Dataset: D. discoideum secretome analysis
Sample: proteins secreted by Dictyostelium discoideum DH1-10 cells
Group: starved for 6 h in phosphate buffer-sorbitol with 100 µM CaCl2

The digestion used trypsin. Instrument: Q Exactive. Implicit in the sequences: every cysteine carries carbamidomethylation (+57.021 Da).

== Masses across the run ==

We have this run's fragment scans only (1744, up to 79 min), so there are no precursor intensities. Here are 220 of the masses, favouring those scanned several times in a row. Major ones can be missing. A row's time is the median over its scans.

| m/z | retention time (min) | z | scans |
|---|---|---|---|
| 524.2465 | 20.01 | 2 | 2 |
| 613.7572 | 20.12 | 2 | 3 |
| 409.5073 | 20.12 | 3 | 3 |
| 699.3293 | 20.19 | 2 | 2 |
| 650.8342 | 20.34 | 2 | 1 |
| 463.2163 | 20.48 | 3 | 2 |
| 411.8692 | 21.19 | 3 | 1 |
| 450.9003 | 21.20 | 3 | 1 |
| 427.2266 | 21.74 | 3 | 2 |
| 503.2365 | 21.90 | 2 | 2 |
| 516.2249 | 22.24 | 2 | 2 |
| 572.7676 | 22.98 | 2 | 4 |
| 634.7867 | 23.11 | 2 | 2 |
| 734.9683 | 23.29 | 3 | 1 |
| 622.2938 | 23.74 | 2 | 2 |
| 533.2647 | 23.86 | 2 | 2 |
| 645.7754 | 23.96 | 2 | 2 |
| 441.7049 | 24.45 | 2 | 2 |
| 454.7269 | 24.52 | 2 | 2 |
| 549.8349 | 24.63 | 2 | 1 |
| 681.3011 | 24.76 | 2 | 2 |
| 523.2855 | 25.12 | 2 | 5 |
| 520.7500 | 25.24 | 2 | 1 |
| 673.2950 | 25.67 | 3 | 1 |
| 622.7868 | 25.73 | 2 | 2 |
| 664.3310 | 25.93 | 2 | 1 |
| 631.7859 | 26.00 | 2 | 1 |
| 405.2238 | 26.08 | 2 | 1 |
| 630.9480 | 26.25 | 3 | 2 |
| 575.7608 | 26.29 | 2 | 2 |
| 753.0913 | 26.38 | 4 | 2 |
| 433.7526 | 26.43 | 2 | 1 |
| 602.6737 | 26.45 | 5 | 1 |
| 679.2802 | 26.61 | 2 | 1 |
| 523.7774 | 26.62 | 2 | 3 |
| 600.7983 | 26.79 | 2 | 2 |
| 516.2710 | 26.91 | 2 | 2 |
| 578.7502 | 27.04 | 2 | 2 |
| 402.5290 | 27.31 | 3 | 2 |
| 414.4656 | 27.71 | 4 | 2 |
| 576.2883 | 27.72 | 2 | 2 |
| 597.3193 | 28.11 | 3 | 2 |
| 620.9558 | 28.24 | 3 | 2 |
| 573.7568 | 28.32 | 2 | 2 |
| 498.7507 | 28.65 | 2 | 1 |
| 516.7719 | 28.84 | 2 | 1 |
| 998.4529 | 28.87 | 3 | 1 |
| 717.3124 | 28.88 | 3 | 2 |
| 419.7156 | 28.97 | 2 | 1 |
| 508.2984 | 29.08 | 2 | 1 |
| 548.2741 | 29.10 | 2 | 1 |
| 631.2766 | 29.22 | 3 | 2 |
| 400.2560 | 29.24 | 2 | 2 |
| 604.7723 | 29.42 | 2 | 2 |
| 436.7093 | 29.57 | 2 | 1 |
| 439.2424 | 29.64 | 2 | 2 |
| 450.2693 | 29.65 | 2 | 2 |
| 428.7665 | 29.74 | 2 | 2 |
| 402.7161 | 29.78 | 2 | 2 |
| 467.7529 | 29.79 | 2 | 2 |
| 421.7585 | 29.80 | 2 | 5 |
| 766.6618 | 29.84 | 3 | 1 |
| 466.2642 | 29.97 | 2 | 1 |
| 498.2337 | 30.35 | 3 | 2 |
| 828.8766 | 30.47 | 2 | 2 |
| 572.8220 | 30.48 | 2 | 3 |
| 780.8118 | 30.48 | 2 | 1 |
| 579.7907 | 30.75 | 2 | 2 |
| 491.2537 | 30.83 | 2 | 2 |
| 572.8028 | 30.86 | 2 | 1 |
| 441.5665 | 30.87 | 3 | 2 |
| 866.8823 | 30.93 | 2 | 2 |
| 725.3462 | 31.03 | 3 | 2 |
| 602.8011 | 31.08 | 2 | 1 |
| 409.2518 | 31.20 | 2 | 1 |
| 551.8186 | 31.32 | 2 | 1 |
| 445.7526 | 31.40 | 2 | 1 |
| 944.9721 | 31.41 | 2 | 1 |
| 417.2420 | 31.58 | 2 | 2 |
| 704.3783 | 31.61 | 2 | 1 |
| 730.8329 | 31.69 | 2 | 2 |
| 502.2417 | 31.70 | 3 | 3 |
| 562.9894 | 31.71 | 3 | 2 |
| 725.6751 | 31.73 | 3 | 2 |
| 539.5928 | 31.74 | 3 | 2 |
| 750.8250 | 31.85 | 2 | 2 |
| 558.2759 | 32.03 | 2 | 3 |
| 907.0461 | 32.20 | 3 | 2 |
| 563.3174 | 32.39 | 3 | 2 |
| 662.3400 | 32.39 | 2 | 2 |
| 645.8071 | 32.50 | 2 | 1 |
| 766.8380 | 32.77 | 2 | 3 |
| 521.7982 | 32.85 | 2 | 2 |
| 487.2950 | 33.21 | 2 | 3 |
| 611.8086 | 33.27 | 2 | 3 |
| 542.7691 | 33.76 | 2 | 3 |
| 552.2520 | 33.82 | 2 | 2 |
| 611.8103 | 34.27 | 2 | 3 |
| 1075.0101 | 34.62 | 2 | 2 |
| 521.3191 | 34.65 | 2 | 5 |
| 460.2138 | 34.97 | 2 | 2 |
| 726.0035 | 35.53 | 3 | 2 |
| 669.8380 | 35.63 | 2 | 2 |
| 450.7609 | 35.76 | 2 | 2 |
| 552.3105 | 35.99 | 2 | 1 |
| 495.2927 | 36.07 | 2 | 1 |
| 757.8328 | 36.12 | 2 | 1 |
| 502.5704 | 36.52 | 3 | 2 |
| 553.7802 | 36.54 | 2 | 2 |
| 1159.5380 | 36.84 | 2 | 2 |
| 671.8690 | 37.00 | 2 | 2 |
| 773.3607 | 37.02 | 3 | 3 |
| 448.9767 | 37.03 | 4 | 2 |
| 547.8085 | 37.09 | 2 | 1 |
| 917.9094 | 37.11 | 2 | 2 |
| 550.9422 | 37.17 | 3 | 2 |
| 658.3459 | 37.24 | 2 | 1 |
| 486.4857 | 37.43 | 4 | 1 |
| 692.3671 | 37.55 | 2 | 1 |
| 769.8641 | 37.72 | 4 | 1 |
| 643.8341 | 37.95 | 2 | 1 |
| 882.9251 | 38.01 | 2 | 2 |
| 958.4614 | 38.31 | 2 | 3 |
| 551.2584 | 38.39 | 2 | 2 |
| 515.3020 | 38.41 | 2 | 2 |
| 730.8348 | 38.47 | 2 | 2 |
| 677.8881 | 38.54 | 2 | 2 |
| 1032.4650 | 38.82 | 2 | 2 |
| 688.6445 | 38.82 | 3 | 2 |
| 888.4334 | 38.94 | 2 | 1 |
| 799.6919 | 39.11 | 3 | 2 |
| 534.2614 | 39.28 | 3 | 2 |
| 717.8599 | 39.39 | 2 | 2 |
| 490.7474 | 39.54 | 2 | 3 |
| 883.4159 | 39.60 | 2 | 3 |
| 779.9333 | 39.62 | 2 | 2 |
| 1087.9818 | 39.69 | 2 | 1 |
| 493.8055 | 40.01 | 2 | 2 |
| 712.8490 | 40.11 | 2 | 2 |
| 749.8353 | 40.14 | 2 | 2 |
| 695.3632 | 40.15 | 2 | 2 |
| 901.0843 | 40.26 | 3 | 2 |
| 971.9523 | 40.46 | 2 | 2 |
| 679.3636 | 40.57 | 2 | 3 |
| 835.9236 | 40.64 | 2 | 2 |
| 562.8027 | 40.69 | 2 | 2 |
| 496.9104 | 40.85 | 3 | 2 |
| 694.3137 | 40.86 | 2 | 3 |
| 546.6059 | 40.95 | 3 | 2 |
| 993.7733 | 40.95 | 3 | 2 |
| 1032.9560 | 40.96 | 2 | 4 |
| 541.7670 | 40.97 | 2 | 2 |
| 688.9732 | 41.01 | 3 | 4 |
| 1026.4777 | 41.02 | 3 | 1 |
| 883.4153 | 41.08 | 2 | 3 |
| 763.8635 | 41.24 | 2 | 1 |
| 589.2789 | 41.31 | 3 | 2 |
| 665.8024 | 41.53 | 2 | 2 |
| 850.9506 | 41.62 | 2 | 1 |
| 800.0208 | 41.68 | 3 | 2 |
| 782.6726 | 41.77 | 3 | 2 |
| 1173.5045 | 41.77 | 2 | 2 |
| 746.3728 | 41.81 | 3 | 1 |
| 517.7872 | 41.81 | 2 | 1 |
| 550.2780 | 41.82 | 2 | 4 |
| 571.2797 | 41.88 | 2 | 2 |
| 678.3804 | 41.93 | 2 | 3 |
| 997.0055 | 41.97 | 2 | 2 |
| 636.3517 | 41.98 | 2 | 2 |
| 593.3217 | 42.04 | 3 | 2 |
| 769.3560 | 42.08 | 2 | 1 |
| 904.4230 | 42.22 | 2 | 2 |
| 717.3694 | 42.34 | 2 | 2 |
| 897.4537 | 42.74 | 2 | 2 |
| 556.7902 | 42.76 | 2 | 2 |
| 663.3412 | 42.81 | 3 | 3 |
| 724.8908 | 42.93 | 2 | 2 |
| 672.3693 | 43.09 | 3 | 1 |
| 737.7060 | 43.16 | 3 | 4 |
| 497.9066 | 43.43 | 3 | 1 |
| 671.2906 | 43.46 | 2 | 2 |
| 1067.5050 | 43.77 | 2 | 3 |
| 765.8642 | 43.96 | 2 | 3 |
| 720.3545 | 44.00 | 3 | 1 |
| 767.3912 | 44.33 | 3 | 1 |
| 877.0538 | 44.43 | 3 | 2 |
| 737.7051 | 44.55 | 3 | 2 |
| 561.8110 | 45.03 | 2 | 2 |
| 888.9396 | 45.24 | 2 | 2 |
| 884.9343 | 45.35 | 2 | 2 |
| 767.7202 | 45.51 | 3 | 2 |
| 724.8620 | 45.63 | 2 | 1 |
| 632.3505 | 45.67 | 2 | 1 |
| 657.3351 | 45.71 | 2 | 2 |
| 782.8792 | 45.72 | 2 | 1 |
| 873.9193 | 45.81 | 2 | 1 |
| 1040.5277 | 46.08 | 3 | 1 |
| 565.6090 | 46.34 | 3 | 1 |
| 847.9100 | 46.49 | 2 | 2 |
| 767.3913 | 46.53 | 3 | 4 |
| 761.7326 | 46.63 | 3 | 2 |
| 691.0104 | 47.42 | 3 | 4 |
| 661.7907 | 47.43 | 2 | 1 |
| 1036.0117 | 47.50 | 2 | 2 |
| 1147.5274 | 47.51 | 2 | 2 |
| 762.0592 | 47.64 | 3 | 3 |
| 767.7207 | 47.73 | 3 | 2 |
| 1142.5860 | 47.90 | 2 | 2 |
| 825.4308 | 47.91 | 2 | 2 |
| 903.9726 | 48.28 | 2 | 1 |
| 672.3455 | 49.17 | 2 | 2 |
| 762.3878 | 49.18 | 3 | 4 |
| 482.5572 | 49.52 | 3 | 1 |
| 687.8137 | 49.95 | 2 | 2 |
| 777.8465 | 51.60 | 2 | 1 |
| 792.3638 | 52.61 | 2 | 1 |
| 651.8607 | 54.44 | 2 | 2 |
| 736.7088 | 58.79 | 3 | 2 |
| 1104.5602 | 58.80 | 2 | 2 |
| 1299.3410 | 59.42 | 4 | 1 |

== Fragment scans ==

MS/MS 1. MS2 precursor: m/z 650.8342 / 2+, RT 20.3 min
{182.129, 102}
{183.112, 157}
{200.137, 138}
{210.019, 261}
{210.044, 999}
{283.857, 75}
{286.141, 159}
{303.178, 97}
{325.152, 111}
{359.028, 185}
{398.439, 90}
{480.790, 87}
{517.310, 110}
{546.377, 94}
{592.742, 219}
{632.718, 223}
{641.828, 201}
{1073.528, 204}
Labelled peaks: 200.137 a2+, 303.178 y2+, 325.152 b3-NH3+, 517.310 y4+, 641.828 precursor-H2O++, 1073.528 y9+
Likeliest peptide: QVNANQETLQR (probable, 90%)
From: Vacuolar proton translocating ATPase 100 kDa subunit (vatM, Q54E04)

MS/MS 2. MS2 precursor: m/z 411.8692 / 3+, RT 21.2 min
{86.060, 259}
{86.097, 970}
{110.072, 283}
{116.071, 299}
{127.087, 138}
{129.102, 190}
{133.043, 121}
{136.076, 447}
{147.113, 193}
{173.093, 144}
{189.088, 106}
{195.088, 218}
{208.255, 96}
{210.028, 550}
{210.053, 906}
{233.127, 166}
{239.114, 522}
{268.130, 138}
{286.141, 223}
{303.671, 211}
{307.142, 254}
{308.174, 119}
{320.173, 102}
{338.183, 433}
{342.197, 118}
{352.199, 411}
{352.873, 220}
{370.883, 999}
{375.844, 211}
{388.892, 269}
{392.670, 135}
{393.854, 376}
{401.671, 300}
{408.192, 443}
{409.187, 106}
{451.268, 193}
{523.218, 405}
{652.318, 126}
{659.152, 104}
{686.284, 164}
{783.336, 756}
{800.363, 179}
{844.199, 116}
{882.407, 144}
Labelled peaks: 86.097 Imm-L/I, 110.072 Imm-H, 129.102 y1-H2O+, 133.043 Imm-C(cam), 136.076 Imm-Y, 147.113 y1+, 307.142 y2+, 320.173 internal THV-H2O, 338.183 internal THV, 352.199 b3+, 408.192 y3+, 451.268 b4+, 523.218 y4+, 686.284 y5+, 783.336 y6+, 882.407 y7+
Likeliest peptide: ITHVPYDTCK (secure, 99%)
From: Protein psiL (psiL, Q86HT1)

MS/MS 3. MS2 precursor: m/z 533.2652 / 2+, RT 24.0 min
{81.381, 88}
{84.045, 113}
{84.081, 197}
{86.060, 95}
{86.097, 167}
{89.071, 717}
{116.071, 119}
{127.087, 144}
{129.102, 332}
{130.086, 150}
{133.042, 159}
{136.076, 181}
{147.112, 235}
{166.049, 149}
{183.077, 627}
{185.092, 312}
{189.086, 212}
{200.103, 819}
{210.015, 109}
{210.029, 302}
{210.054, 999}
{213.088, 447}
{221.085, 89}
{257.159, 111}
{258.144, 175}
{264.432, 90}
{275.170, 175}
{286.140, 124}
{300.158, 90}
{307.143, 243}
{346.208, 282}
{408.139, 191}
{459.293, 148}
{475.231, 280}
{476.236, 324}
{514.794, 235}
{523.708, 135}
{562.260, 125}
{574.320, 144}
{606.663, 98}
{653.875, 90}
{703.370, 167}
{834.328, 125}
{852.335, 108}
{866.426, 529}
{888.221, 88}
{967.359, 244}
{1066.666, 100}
Labelled peaks: 84.045 Imm-E-H2O, 84.081 Imm-K-NH3, 86.097 Imm-L/I, 129.102 y1-H2O+, 130.086 y1-NH3+, 136.076 Imm-Y, 147.112 y1+, 183.077 b2-NH3+, 200.103 b2+, 257.159 y2-H2O+, 258.144 y2-NH3+, 275.170 y2+, 300.158 internal DIA, 346.208 y3+, 408.139 internal YED, 459.293 y4+, 574.320 y5+, 866.426 y7+
Likeliest peptide: AQYEDIAQK (secure, 99%)
From: Keratin, type II cytoskeletal 1 (KRT1, P04264, Homo sapiens) (or a close relative), a common contaminant

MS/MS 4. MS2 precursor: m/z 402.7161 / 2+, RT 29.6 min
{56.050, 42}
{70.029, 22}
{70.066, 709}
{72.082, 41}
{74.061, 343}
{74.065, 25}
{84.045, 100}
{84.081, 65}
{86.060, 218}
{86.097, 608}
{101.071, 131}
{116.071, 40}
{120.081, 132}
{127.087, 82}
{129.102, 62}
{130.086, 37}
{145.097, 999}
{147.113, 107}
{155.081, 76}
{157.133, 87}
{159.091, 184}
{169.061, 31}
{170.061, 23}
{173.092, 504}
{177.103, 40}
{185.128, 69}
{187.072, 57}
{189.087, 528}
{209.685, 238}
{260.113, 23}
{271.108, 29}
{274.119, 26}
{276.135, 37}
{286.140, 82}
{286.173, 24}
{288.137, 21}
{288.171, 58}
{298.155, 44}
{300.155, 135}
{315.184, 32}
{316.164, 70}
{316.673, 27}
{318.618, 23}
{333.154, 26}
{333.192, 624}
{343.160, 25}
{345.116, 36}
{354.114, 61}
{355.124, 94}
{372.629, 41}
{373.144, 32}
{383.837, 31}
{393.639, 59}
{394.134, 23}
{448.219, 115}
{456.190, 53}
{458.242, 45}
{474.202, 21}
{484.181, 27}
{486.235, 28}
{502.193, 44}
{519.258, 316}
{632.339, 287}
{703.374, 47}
Labelled peaks: 74.061 a1+, 84.081 Imm-K-NH3, 86.097 Imm-L/I, 129.102 y1-H2O+, 130.086 y1-NH3+, 145.097 a2+, 147.113 y1+, 155.081 b2-H2O+, 157.133 internal AI-CO, 159.091 Imm-W, 173.092 b2+, 185.128 internal AI, 187.072 internal AD, 286.173 b3+, 300.155 internal IAD, 315.184 y2-H2O+, 316.164 y2-NH3+, 316.673 y5++, 333.192 y2+, 448.219 y3+, 486.235 internal IADW, 519.258 y4+, 632.339 y5+, 703.374 y6+
Likeliest peptide: TAIADWK (secure, 99%)
From: Secreted protein A (p17, O77257)

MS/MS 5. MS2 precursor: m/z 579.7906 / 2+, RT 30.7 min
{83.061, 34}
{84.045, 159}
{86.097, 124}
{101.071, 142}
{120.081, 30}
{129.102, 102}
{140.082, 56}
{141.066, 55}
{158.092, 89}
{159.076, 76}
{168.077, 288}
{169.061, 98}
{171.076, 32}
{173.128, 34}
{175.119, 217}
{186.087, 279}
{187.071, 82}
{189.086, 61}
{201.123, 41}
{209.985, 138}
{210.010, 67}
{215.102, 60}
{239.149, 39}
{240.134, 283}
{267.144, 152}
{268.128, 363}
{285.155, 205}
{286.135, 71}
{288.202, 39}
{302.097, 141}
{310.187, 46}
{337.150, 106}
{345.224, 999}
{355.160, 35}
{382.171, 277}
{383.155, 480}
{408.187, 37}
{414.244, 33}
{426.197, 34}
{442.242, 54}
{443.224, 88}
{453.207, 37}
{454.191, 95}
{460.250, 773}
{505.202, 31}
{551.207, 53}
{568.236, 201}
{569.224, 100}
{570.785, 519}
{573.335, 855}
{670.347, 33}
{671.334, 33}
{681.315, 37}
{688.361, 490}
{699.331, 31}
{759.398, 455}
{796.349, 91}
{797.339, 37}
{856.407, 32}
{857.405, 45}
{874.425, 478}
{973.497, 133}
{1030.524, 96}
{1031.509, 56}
Labelled peaks: 84.045 Imm-Q-NH3, 86.097 Imm-L/I, 101.071 a1+, 158.092 a2+, 159.076 internal DA-CO, 168.077 b2-H2O+, 169.061 b2-NH3+, 175.119 y1+, 186.087 b2+, 187.071 internal DA, 215.102 internal VD, 267.144 b3-H2O+, 268.128 b3-NH3+, 285.155 b3+, 288.202 y2+, 302.097 internal DAD, 345.224 y3+, 382.171 b4-H2O+, 383.155 b4-NH3+, 442.242 y4-H2O+, 443.224 y4-NH3+, 453.207 b5-H2O+, 454.191 b5-NH3+, 460.250 y4+, 568.236 b6-H2O+, 569.224 b6-NH3+, 570.785 precursor-H2O++, 573.335 y5+, 670.347 y6-H2O+, 671.334 y6-NH3+, 681.315 b7-H2O+, 688.361 y6+, 699.331 b7+, 759.398 y7+, 796.349 b8-H2O+, 856.407 y8-H2O+, 857.405 y8-NH3+, 874.425 y8+, 973.497 y9+, 1030.524 y10+
Likeliest peptide: QGVDADIN[Deamidated]GLR (secure, 99%)
From: Keratin, type I cytoskeletal 9 (KRT9, P35527, Homo sapiens) (or a close relative), a common contaminant

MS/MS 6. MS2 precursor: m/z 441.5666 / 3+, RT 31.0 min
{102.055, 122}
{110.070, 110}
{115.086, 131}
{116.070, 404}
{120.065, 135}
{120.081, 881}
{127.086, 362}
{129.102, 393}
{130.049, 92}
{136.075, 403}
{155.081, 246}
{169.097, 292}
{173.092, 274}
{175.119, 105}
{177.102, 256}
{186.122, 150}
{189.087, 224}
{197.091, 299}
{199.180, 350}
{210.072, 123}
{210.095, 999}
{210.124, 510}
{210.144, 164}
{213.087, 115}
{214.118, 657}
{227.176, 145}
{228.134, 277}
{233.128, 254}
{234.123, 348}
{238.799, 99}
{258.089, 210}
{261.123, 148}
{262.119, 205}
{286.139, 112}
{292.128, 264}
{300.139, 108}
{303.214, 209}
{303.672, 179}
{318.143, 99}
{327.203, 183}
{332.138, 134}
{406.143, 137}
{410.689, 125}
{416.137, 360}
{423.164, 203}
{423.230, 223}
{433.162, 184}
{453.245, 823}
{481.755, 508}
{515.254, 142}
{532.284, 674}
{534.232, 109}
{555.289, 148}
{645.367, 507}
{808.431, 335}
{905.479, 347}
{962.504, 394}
Labelled peaks: 120.081 Imm-F, 127.086 internal GP-CO, 129.102 y1-H2O+, 136.075 Imm-Y, 155.081 internal GP, 186.122 a2+, 197.091 b2-NH3+, 214.118 b2+, 228.134 internal LN, 233.128 internal PY-CO, 234.123 internal NF-CO, 261.123 internal PY, 262.119 internal NF, 303.214 y2+, 318.143 internal GPY, 453.245 y7++, 481.755 y8++, 532.284 y4+, 555.289 y9++, 645.367 y5+, 808.431 y6+, 905.479 y7+, 962.504 y8+
Likeliest peptide: VNFGPYLNDRK (secure, 99%)
From: Beta-galactosidase 1 (glb1, Q54GE1)

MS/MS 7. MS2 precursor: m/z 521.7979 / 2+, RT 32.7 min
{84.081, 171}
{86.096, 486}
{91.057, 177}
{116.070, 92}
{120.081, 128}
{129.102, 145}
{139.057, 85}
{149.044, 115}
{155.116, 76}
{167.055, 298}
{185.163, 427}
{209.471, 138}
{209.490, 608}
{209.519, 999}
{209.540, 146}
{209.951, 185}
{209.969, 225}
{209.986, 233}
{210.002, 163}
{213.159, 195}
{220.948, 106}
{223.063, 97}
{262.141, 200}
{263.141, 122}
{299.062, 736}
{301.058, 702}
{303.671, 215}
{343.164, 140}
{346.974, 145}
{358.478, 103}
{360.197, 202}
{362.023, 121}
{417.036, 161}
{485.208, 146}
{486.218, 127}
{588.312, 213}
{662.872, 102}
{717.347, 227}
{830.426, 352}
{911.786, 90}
Labelled peaks: 86.096 Imm-L/I, 185.163 a2+, 213.159 b2+, 360.197 y3+, 717.347 y6+, 830.426 y7+
Likeliest peptide: VILEIDNAR (secure, 99%)

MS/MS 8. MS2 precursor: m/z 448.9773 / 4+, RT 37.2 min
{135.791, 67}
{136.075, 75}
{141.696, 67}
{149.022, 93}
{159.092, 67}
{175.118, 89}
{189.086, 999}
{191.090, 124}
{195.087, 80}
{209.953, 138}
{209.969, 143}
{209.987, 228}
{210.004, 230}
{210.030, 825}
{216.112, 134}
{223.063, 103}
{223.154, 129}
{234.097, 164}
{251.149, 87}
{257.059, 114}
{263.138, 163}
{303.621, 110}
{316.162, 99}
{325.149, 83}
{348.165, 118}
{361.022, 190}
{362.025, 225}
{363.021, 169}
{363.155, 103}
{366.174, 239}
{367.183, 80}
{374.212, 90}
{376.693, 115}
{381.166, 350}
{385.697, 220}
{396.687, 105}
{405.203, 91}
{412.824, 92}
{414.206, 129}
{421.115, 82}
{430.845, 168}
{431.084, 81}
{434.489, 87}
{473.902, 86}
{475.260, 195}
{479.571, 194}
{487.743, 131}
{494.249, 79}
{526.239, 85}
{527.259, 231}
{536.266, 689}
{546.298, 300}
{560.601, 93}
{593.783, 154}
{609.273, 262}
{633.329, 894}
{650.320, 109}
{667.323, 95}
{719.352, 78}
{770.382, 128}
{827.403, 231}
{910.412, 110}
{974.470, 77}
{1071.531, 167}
Labelled peaks: 159.092 Imm-W, 175.118 y1+, 366.174 internal HID, 374.212 y3+, 376.693 y7-H2O++, 381.166 internal GWH, 385.697 y7++, 405.203 y8-H2O++, 414.206 y8++, 473.902 b13+++, 475.260 y4+, 479.571 y13+++, 487.743 y9++, 494.249 b4+, 526.239 internal PFGHS, 527.259 y10-H2O++, 536.266 y10++, 546.298 y5+, 560.601 y15+++, 593.783 y11++, 633.329 y6+, 650.320 y12++, 770.382 y7+, 827.403 y8+, 974.470 y9+, 1071.531 y10+
Likeliest peptide: IGWHIDPFGHSATQAR (secure, 99%)
From: Lysosomal alpha-mannosidase (manA, P34098)

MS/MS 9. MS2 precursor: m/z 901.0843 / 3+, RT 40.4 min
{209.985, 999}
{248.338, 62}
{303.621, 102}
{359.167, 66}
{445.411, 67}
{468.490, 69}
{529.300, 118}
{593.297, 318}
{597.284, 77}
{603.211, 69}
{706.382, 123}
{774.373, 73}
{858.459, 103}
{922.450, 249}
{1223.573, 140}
Labelled peaks: 593.297 y5+, 706.382 y6+, 774.373 b8+, 922.450 y8+, 1223.573 y11+
Likeliest peptide: LCASGSVVEQCSTVDSVTDLPTTM[Oxidation]K (uncertain, 60%)
From: Protein P80 (p80, Q7YXD4), if the peptide is right

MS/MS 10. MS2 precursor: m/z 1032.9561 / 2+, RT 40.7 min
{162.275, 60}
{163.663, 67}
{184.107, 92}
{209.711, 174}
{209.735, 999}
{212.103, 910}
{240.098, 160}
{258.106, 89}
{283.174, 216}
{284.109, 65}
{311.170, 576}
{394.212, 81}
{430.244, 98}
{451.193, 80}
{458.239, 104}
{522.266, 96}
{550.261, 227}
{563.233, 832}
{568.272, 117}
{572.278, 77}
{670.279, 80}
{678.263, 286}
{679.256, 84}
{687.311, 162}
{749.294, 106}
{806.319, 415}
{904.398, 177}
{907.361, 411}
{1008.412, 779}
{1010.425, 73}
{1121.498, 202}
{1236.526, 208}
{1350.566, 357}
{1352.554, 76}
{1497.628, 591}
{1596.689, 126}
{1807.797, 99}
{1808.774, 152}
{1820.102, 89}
Labelled peaks: 184.107 internal PN-CO, 212.103 internal PN, 240.098 b2-H2O+, 258.106 b2+, 311.170 internal PNV, 451.193 b4-H2O+, 458.239 internal PNVF, 550.261 b5-H2O+, 563.233 y4+, 568.272 b5+, 572.278 internal PNVFN, 678.263 y5+, 687.311 internal PNVFND, 749.294 y6+, 806.319 y7+, 904.398 y16++, 907.361 y8+, 1008.412 y9+, 1121.498 y10+, 1236.526 y11+, 1350.566 y12+, 1497.628 y13+, 1596.689 y14+, 1807.797 y16+
Likeliest peptide: EQPNVFNDITTGAN[Deamidated]NCNR (probable, 95%)
From: Peptidase S8 and S53 domain-containing protein (V4-7, Q54TD0)

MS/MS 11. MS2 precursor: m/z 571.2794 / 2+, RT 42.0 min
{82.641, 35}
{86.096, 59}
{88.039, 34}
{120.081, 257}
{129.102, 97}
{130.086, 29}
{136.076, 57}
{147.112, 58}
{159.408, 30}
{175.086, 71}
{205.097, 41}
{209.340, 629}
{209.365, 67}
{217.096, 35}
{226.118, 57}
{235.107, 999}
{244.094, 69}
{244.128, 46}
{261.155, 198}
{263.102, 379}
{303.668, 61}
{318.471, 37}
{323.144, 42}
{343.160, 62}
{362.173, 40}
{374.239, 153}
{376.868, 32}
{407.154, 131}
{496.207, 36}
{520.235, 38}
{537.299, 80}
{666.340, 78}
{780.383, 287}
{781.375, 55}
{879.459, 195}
Labelled peaks: 86.096 Imm-L/I, 88.039 a1+, 120.081 Imm-F, 129.102 y1-H2O+, 130.086 y1-NH3+, 136.076 Imm-Y, 147.112 y1+, 235.107 a2+, 244.094 internal NE, 244.128 y2-NH3+, 261.155 y2+, 263.102 b2+, 343.160 internal VNE, 362.173 b3+, 374.239 y3+, 407.154 internal NEY, 520.235 internal NEYL, 537.299 y4+, 666.340 y5+, 780.383 y6+, 879.459 y7+
Likeliest peptide: DFVNEYLNK (secure, 99%)
From: Dipeptidyl aminopeptidase (DDB_G0275693, Q95UC5)

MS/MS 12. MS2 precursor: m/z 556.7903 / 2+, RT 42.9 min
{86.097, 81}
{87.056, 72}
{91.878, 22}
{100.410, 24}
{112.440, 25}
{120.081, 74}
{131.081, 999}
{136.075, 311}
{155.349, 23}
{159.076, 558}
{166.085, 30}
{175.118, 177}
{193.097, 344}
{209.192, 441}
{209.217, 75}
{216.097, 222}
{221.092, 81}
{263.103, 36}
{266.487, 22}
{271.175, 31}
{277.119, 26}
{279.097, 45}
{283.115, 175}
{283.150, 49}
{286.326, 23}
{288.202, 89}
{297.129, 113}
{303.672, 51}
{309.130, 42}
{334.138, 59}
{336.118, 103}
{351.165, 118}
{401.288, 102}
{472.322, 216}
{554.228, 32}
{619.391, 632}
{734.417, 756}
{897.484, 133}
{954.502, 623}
Labelled peaks: 86.097 Imm-L/I, 120.081 Imm-F, 131.081 a2+, 136.075 Imm-Y, 159.076 b2+, 175.118 y1+, 193.097 internal GY-CO, 216.097 b3+, 221.092 internal GY, 263.103 internal DF, 271.175 y2-NH3+, 279.097 internal YD, 288.202 y2+, 334.138 internal DFA, 336.118 internal GYD, 401.288 y3+, 472.322 y4+, 619.391 y5+, 734.417 y6+, 897.484 y7+, 954.502 y8+
Likeliest peptide: SAGYDFAIIR (secure, 99%)
From: Probable GH family 25 lysozyme 2 (DDB_G0274181, Q86KC1)

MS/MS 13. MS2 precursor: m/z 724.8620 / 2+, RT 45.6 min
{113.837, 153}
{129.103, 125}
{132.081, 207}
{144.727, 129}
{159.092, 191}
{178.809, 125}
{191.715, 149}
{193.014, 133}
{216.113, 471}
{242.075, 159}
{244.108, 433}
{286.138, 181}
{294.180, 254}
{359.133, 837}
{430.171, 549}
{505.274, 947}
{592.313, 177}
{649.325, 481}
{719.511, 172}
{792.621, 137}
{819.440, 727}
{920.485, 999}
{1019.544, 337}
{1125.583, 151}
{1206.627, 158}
Labelled peaks: 129.103 y1-H2O+, 159.092 Imm-W, 216.113 a2+, 244.108 b2+, 286.138 internal DAV, 294.180 y2+, 359.133 b3+, 430.171 b4+, 505.274 y4+, 592.313 y5+, 649.325 y6+, 819.440 y8+, 920.485 y9+, 1019.544 y10+
Likeliest peptide: GWDAVTGLGSPNFK (secure, 99%)
From: Peptidase S53 domain-containing protein (DDB_G0290333, Q54G77)

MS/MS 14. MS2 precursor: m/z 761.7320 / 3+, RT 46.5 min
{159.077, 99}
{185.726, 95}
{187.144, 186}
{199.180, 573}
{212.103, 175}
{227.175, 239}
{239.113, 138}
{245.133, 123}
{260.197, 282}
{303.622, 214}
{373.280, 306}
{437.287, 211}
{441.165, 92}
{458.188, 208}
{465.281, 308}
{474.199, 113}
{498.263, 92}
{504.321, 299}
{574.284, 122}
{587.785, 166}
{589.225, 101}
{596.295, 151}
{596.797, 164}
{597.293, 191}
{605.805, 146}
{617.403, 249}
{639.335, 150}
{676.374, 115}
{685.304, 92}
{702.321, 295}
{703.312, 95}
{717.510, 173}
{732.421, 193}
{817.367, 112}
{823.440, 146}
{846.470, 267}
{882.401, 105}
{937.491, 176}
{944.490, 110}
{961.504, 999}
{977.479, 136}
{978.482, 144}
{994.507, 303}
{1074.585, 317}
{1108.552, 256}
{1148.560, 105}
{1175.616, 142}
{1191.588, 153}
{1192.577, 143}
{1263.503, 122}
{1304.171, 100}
Labelled peaks: 187.144 y3++, 199.180 a2+, 212.103 internal PN, 227.175 b2+, 239.113 internal TH, 245.133 internal IM, 260.197 y2+, 373.280 y3+, 437.287 a4+, 458.188 internal LDND, 465.281 b4+, 474.199 internal NDIM, 504.321 y4+, 596.295 b11-H2O++, 596.797 b11-NH3++, 597.293 b11-NH3++ iso1, 617.403 y5+, 676.374 b6+, 732.421 y6+, 823.440 b7+, 846.470 y7+, 937.491 b8+, 961.504 y8+, 977.479 b9-NH3+, 978.482 y17++, 994.507 b9+, 1074.585 y9+, 1108.552 b10+, 1175.616 y10+, 1191.588 b11-H2O+, 1192.577 b11-NH3+
Likeliest peptide: IITHPNFNGNTLDNDIMLIK (secure, 99%)
From: Trypsin (P00761, Sus scrofa), a common contaminant

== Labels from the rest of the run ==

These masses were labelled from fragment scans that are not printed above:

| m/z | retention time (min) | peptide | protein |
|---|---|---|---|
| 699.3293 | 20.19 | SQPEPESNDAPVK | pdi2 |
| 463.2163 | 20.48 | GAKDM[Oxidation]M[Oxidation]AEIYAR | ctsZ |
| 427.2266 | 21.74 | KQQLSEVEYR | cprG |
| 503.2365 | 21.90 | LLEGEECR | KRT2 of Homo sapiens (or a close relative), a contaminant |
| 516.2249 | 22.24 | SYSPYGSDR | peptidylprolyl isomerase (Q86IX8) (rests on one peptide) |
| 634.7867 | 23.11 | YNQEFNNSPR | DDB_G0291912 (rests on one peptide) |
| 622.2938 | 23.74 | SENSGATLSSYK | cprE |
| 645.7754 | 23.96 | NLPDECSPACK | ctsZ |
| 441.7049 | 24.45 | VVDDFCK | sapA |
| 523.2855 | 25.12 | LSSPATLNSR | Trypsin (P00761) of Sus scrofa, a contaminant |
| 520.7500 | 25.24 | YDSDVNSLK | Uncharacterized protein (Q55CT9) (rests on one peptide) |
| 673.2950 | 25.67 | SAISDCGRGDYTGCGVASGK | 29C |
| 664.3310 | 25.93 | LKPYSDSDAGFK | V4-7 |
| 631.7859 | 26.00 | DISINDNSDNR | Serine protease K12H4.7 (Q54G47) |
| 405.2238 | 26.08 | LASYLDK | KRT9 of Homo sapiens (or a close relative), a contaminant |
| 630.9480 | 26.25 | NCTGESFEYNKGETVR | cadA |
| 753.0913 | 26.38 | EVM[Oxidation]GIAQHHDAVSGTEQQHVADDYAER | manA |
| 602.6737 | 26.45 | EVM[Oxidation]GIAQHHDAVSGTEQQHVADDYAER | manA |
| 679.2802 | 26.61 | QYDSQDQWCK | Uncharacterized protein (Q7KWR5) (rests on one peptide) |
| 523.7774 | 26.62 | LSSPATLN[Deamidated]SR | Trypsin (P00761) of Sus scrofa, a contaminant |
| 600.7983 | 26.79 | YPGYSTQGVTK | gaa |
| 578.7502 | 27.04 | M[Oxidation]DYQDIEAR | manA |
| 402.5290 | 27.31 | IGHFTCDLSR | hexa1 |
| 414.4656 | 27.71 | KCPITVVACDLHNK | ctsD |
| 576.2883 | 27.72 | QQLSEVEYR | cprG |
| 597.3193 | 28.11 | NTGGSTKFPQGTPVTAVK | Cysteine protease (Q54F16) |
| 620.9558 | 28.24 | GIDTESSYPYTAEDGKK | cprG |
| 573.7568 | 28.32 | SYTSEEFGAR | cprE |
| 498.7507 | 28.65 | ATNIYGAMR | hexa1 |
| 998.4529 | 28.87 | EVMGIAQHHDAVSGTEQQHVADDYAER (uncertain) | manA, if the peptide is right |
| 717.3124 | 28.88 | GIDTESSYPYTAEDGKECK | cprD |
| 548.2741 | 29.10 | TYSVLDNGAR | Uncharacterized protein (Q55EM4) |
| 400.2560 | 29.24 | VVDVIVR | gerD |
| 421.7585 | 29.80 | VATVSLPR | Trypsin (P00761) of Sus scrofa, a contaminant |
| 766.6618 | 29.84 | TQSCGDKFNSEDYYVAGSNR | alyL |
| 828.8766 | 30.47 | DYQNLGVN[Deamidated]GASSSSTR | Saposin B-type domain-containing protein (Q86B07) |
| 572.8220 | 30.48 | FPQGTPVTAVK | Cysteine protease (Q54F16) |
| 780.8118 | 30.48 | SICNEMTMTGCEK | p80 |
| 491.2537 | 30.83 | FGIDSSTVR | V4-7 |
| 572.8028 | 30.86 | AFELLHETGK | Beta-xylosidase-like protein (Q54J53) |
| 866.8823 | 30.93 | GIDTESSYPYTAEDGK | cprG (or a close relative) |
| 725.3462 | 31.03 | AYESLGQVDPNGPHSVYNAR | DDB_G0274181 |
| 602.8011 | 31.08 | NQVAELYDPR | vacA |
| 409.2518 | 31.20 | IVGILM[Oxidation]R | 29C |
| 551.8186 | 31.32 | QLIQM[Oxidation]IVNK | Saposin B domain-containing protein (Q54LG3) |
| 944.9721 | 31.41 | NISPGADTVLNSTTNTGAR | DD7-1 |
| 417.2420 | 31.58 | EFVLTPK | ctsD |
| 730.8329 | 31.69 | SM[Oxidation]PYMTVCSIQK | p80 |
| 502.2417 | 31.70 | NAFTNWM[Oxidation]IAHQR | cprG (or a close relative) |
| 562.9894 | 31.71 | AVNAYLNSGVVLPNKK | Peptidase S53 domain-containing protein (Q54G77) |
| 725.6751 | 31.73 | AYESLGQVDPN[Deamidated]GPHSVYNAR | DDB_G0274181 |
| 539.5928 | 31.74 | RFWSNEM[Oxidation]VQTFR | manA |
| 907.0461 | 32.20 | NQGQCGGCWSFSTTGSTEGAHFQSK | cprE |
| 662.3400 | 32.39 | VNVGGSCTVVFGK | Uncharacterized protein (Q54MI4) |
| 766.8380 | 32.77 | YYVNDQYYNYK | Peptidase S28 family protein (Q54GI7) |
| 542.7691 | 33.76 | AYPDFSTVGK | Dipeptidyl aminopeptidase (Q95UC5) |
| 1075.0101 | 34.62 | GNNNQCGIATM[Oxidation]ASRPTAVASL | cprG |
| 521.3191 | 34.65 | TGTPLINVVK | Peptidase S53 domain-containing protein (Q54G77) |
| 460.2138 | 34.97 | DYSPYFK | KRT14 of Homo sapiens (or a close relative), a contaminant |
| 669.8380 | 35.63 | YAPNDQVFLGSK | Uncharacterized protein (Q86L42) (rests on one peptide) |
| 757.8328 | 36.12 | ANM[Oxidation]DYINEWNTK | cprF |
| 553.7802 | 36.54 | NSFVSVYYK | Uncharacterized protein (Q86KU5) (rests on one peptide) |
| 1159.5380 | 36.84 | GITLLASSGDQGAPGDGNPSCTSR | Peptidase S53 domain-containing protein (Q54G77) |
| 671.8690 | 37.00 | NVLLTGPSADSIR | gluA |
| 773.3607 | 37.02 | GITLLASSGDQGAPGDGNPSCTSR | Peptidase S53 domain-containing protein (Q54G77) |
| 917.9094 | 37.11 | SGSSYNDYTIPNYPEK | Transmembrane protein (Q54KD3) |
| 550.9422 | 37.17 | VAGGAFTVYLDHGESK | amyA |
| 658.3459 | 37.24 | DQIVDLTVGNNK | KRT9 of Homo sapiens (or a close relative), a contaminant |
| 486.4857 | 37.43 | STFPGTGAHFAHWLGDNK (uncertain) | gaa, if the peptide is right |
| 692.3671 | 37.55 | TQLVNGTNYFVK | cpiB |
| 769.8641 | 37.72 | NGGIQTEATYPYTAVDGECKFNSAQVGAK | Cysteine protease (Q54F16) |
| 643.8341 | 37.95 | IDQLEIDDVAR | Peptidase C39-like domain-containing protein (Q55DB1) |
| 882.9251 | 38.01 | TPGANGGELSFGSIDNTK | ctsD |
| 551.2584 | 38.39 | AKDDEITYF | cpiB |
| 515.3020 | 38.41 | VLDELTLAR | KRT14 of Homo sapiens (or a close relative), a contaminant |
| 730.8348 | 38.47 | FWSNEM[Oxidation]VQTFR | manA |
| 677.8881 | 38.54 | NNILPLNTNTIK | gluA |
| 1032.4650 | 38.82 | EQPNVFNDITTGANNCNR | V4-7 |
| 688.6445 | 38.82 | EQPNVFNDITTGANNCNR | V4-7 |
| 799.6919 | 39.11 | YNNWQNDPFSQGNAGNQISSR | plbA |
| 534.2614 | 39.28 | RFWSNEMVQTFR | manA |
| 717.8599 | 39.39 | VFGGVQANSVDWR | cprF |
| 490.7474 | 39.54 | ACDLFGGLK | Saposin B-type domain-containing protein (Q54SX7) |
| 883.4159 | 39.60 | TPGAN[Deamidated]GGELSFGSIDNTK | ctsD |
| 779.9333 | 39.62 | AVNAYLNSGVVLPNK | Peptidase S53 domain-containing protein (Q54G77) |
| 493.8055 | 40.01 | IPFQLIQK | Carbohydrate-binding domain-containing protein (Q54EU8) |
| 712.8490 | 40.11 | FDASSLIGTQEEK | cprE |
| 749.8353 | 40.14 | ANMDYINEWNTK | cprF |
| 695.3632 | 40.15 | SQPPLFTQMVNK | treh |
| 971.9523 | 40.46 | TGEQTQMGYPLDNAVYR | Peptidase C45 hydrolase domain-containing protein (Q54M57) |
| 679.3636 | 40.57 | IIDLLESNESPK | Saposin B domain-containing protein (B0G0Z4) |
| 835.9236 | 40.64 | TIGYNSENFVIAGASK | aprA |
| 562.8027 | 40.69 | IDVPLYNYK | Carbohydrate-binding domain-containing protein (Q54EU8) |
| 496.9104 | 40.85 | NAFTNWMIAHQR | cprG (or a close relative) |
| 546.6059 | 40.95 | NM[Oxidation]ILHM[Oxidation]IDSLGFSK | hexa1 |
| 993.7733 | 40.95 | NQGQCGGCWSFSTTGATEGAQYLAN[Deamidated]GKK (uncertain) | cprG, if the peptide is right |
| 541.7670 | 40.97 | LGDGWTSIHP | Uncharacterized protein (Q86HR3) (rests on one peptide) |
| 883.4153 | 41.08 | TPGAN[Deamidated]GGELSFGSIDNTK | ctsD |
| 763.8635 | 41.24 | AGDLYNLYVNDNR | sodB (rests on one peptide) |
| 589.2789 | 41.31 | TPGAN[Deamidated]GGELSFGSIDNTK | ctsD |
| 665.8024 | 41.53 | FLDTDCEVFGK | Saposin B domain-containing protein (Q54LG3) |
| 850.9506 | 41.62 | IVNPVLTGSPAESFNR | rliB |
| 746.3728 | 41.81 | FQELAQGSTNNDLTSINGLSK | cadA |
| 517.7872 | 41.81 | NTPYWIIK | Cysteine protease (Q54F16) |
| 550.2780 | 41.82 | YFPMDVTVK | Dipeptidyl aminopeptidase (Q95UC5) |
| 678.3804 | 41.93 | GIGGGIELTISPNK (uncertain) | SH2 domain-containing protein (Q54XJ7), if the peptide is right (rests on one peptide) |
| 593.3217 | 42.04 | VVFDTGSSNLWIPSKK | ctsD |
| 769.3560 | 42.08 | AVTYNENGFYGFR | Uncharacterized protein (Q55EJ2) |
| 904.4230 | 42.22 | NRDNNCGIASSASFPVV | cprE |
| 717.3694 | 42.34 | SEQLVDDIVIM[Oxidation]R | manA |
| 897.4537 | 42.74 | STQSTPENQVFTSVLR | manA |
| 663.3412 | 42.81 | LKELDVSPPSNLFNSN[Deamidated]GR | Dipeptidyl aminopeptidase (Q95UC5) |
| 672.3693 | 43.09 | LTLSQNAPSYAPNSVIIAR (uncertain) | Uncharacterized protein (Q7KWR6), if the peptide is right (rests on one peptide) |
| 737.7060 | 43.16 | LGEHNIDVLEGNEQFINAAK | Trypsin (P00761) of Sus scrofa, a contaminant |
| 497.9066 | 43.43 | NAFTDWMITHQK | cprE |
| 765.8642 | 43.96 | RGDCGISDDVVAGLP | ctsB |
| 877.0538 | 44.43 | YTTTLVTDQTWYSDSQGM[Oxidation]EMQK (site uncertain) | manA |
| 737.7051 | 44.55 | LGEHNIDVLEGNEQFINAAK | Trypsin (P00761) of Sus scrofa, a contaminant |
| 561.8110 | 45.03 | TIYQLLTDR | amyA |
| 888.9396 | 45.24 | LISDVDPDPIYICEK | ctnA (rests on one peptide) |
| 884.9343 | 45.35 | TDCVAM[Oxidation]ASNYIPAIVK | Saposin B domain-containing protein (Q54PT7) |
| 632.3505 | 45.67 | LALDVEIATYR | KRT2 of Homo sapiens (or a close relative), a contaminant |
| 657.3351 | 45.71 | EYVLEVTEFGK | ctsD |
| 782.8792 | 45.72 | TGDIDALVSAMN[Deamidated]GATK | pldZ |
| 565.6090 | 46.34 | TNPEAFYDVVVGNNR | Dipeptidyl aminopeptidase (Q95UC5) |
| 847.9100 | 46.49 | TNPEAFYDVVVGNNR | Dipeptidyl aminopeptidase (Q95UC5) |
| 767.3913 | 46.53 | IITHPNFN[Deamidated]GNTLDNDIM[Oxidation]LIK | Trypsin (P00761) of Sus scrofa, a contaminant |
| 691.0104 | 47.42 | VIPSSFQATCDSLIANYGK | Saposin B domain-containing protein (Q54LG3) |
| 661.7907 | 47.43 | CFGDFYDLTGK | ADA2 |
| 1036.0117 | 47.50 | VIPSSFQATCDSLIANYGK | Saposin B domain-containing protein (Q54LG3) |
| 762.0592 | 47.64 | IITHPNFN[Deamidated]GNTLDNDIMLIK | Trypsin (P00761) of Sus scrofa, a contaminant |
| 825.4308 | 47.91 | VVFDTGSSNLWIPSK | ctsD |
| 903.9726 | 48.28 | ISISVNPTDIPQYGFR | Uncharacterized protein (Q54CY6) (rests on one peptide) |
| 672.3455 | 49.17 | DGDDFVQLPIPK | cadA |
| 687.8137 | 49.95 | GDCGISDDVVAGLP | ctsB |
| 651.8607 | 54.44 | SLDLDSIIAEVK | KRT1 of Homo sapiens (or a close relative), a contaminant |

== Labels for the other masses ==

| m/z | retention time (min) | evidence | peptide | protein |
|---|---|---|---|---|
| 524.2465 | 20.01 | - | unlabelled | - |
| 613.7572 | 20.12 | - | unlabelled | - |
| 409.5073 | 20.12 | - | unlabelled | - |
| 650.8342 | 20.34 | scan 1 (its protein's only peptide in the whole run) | QVNANQETLQR | vatM (rests on one peptide) |
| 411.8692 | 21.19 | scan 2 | ITHVPYDTCK | psiL |
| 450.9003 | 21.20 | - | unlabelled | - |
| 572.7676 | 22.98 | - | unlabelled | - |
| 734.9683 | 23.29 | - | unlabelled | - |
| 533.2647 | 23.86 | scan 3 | AQYEDIAQK | KRT1 of Homo sapiens (or a close relative), a contaminant |
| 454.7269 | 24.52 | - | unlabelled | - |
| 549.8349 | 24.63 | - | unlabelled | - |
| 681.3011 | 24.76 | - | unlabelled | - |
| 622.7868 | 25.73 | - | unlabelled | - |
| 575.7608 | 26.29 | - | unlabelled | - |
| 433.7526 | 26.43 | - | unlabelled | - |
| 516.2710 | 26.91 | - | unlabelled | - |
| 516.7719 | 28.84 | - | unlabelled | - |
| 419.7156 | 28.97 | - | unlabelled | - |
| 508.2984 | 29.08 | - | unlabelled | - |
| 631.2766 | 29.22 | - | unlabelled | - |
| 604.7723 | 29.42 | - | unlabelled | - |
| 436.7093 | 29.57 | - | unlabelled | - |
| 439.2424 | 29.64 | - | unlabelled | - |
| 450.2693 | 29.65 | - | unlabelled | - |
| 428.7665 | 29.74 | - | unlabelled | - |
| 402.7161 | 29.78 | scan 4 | TAIADWK | p17 |
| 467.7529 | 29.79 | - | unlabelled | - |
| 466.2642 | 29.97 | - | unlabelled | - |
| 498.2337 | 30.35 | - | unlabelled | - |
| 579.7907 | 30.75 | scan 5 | QGVDADIN[Deamidated]GLR | KRT9 of Homo sapiens (or a close relative), a contaminant |
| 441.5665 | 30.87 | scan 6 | VNFGPYLNDRK | glb1 |
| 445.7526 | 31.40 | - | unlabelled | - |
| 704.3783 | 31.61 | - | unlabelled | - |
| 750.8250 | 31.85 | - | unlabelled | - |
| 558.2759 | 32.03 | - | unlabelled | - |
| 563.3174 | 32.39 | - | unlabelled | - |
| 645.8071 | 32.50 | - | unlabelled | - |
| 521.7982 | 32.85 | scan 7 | VILEIDNAR | - |
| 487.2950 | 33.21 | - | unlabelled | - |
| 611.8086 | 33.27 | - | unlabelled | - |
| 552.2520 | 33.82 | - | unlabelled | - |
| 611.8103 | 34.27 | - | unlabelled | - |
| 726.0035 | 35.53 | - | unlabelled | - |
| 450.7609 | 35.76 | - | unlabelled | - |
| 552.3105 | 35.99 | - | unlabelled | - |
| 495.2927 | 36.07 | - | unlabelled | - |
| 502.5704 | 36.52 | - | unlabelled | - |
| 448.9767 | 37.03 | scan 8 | IGWHIDPFGHSATQAR | manA |
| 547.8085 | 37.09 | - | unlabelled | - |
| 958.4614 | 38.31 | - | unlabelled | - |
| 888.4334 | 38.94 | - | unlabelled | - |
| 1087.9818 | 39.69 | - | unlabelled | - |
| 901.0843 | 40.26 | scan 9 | LCASGSVVEQCSTVDSVTDLPTTM[Oxidation]K (uncertain) | p80, if the peptide is right |
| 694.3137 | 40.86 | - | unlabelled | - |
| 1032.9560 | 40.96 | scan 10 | EQPNVFNDITTGAN[Deamidated]NCNR | V4-7 |
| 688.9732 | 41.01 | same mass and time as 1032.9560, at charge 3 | EQPNVFNDITTGAN[Deamidated]NCNR | V4-7 |
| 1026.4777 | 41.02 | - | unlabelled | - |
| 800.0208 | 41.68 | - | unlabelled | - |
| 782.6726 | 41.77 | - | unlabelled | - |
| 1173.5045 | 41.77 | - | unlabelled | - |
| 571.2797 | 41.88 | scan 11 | DFVNEYLNK | Dipeptidyl aminopeptidase (Q95UC5) |
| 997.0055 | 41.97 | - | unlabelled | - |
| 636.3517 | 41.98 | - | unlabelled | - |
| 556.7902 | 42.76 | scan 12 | SAGYDFAIIR | DDB_G0274181 |
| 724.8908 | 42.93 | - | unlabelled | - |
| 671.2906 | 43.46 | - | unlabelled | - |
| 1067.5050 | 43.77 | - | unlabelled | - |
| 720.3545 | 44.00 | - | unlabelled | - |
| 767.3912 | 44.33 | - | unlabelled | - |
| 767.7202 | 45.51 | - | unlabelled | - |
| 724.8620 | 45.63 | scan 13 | GWDAVTGLGSPNFK | Peptidase S53 domain-containing protein (Q54G77) |
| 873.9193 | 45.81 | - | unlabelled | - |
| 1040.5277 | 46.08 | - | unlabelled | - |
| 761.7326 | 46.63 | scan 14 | IITHPNFNGNTLDNDIMLIK | Trypsin (P00761) of Sus scrofa, a contaminant |
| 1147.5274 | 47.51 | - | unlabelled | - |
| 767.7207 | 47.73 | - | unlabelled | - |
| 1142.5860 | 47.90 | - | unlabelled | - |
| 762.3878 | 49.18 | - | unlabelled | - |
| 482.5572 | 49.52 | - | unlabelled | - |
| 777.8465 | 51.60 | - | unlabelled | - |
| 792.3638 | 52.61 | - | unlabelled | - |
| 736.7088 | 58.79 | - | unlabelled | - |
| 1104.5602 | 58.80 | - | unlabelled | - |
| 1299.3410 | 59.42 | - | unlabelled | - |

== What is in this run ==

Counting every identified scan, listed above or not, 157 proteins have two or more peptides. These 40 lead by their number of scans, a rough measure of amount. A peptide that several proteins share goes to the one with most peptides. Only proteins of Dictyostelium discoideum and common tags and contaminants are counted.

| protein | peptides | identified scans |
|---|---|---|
| Lysosomal alpha-mannosidase (manA, P34098) | 17 | 49 |
| Keratin, type II cytoskeletal 1 (KRT1, P04264, Homo sapiens), a common contaminant | 28 | 42 |
| Cysteine proteinase 7 (cprG, Q94504) | 15 | 37 |
| Trypsin (P00761, Sus scrofa), a common contaminant | 5 | 34 |
| Cysteine proteinase 5 (cprE, P54640) | 12 | 24 |
| Peptidase S53 domain-containing protein (DDB_G0290333, Q54G77) | 11 | 24 |
| Cathepsin D (ctsD, O76856) | 9 | 24 |
| Calreticulin (crtA, Q23858) | 16 | 20 |
| Lysosomal beta glucosidase (gluA, Q23892) | 12 | 20 |
| Calcium-dependent cell adhesion molecule 1 (cadA, P54657) | 11 | 20 |
| Peptidase S8 and S53 domain-containing protein (V4-7, Q54TD0) | 10 | 20 |
| Keratin, type I cytoskeletal 9 (KRT9, P35527, Homo sapiens), a common contaminant | 16 | 19 |
| Cysteine protease (DDB_G0291191, Q54F16) | 11 | 18 |
| Dipeptidyl aminopeptidase (DDB_G0275693, Q95UC5) | 10 | 18 |
| Cysteine proteinase 6 (cprF, Q94503) | 6 | 18 |
| Keratin, type II cytoskeletal 2 epidermal (KRT2, P35908, Homo sapiens), a common contaminant | 16 | 17 |
| Cysteine proteinase 4 (cprD, P54639) | 8 | 17 |
| Beta-hexosaminidase subunit A1 (hexa1, P13723) | 7 | 14 |
| Keratin, type I cytoskeletal 10 (KRT10, P13645, Homo sapiens), a common contaminant | 12 | 13 |
| EGF-like domain-containing protein (DDB_G0270488, Q55E77) | 12 | 13 |
| Autocrine proliferation repressor protein A (aprA, Q5XM24) | 9 | 13 |
| Keratin, type I cytoskeletal 14 (KRT14, P02533, Homo sapiens), a common contaminant | 9 | 13 |
| Uncharacterized protein (DDB_G0285923, Q54MI4) | 5 | 12 |
| Peptidase C45 hydrolase domain-containing protein (DDB_G0286197, Q54M57) | 8 | 11 |
| cathepsin X (ctsZ, Q54R55) | 7 | 11 |
| Protein psiH (psiH, Q94494) | 9 | 10 |
| Integrin beta-like protein E (sibE, Q54JA3) | 9 | 10 |
| Saposin B-type domain-containing protein (DDB_G0272785, Q86B07) | 6 | 10 |
| Beta-xylosidase-like protein (DDB_G0288289, Q54J53) | 6 | 10 |
| Protein psiP (psiP, Q54VS2) | 9 | 9 |
| Vacuolin-A (vacA, O15706) | 9 | 9 |
| Germination protein (gerD, Q54DY8) | 9 | 9 |
| Peptidase S9 prolyl oligopeptidase catalytic domain-containing protein (DDB_G0293204, Q54C12) | 7 | 9 |
| Endoglycoceramidase (DDB_G0270074, Q55CF6) | 7 | 9 |
| Cathepsin B (ctsB, Q54QD9) | 6 | 9 |
| alpha-amylase (amyA, Q54TS5) | 6 | 9 |
| Protein P80 (p80, Q7YXD4) | 5 | 9 |
| Counting factor-associated protein C (cfaC, Q86HB8) | 4 | 9 |
| Saposin B domain-containing protein (DDB_G0286651, Q54LG3) | 3 | 9 |
| Probable GH family 25 lysozyme 4 (DDB_G0293492, Q54BQ8) | 2 | 9 |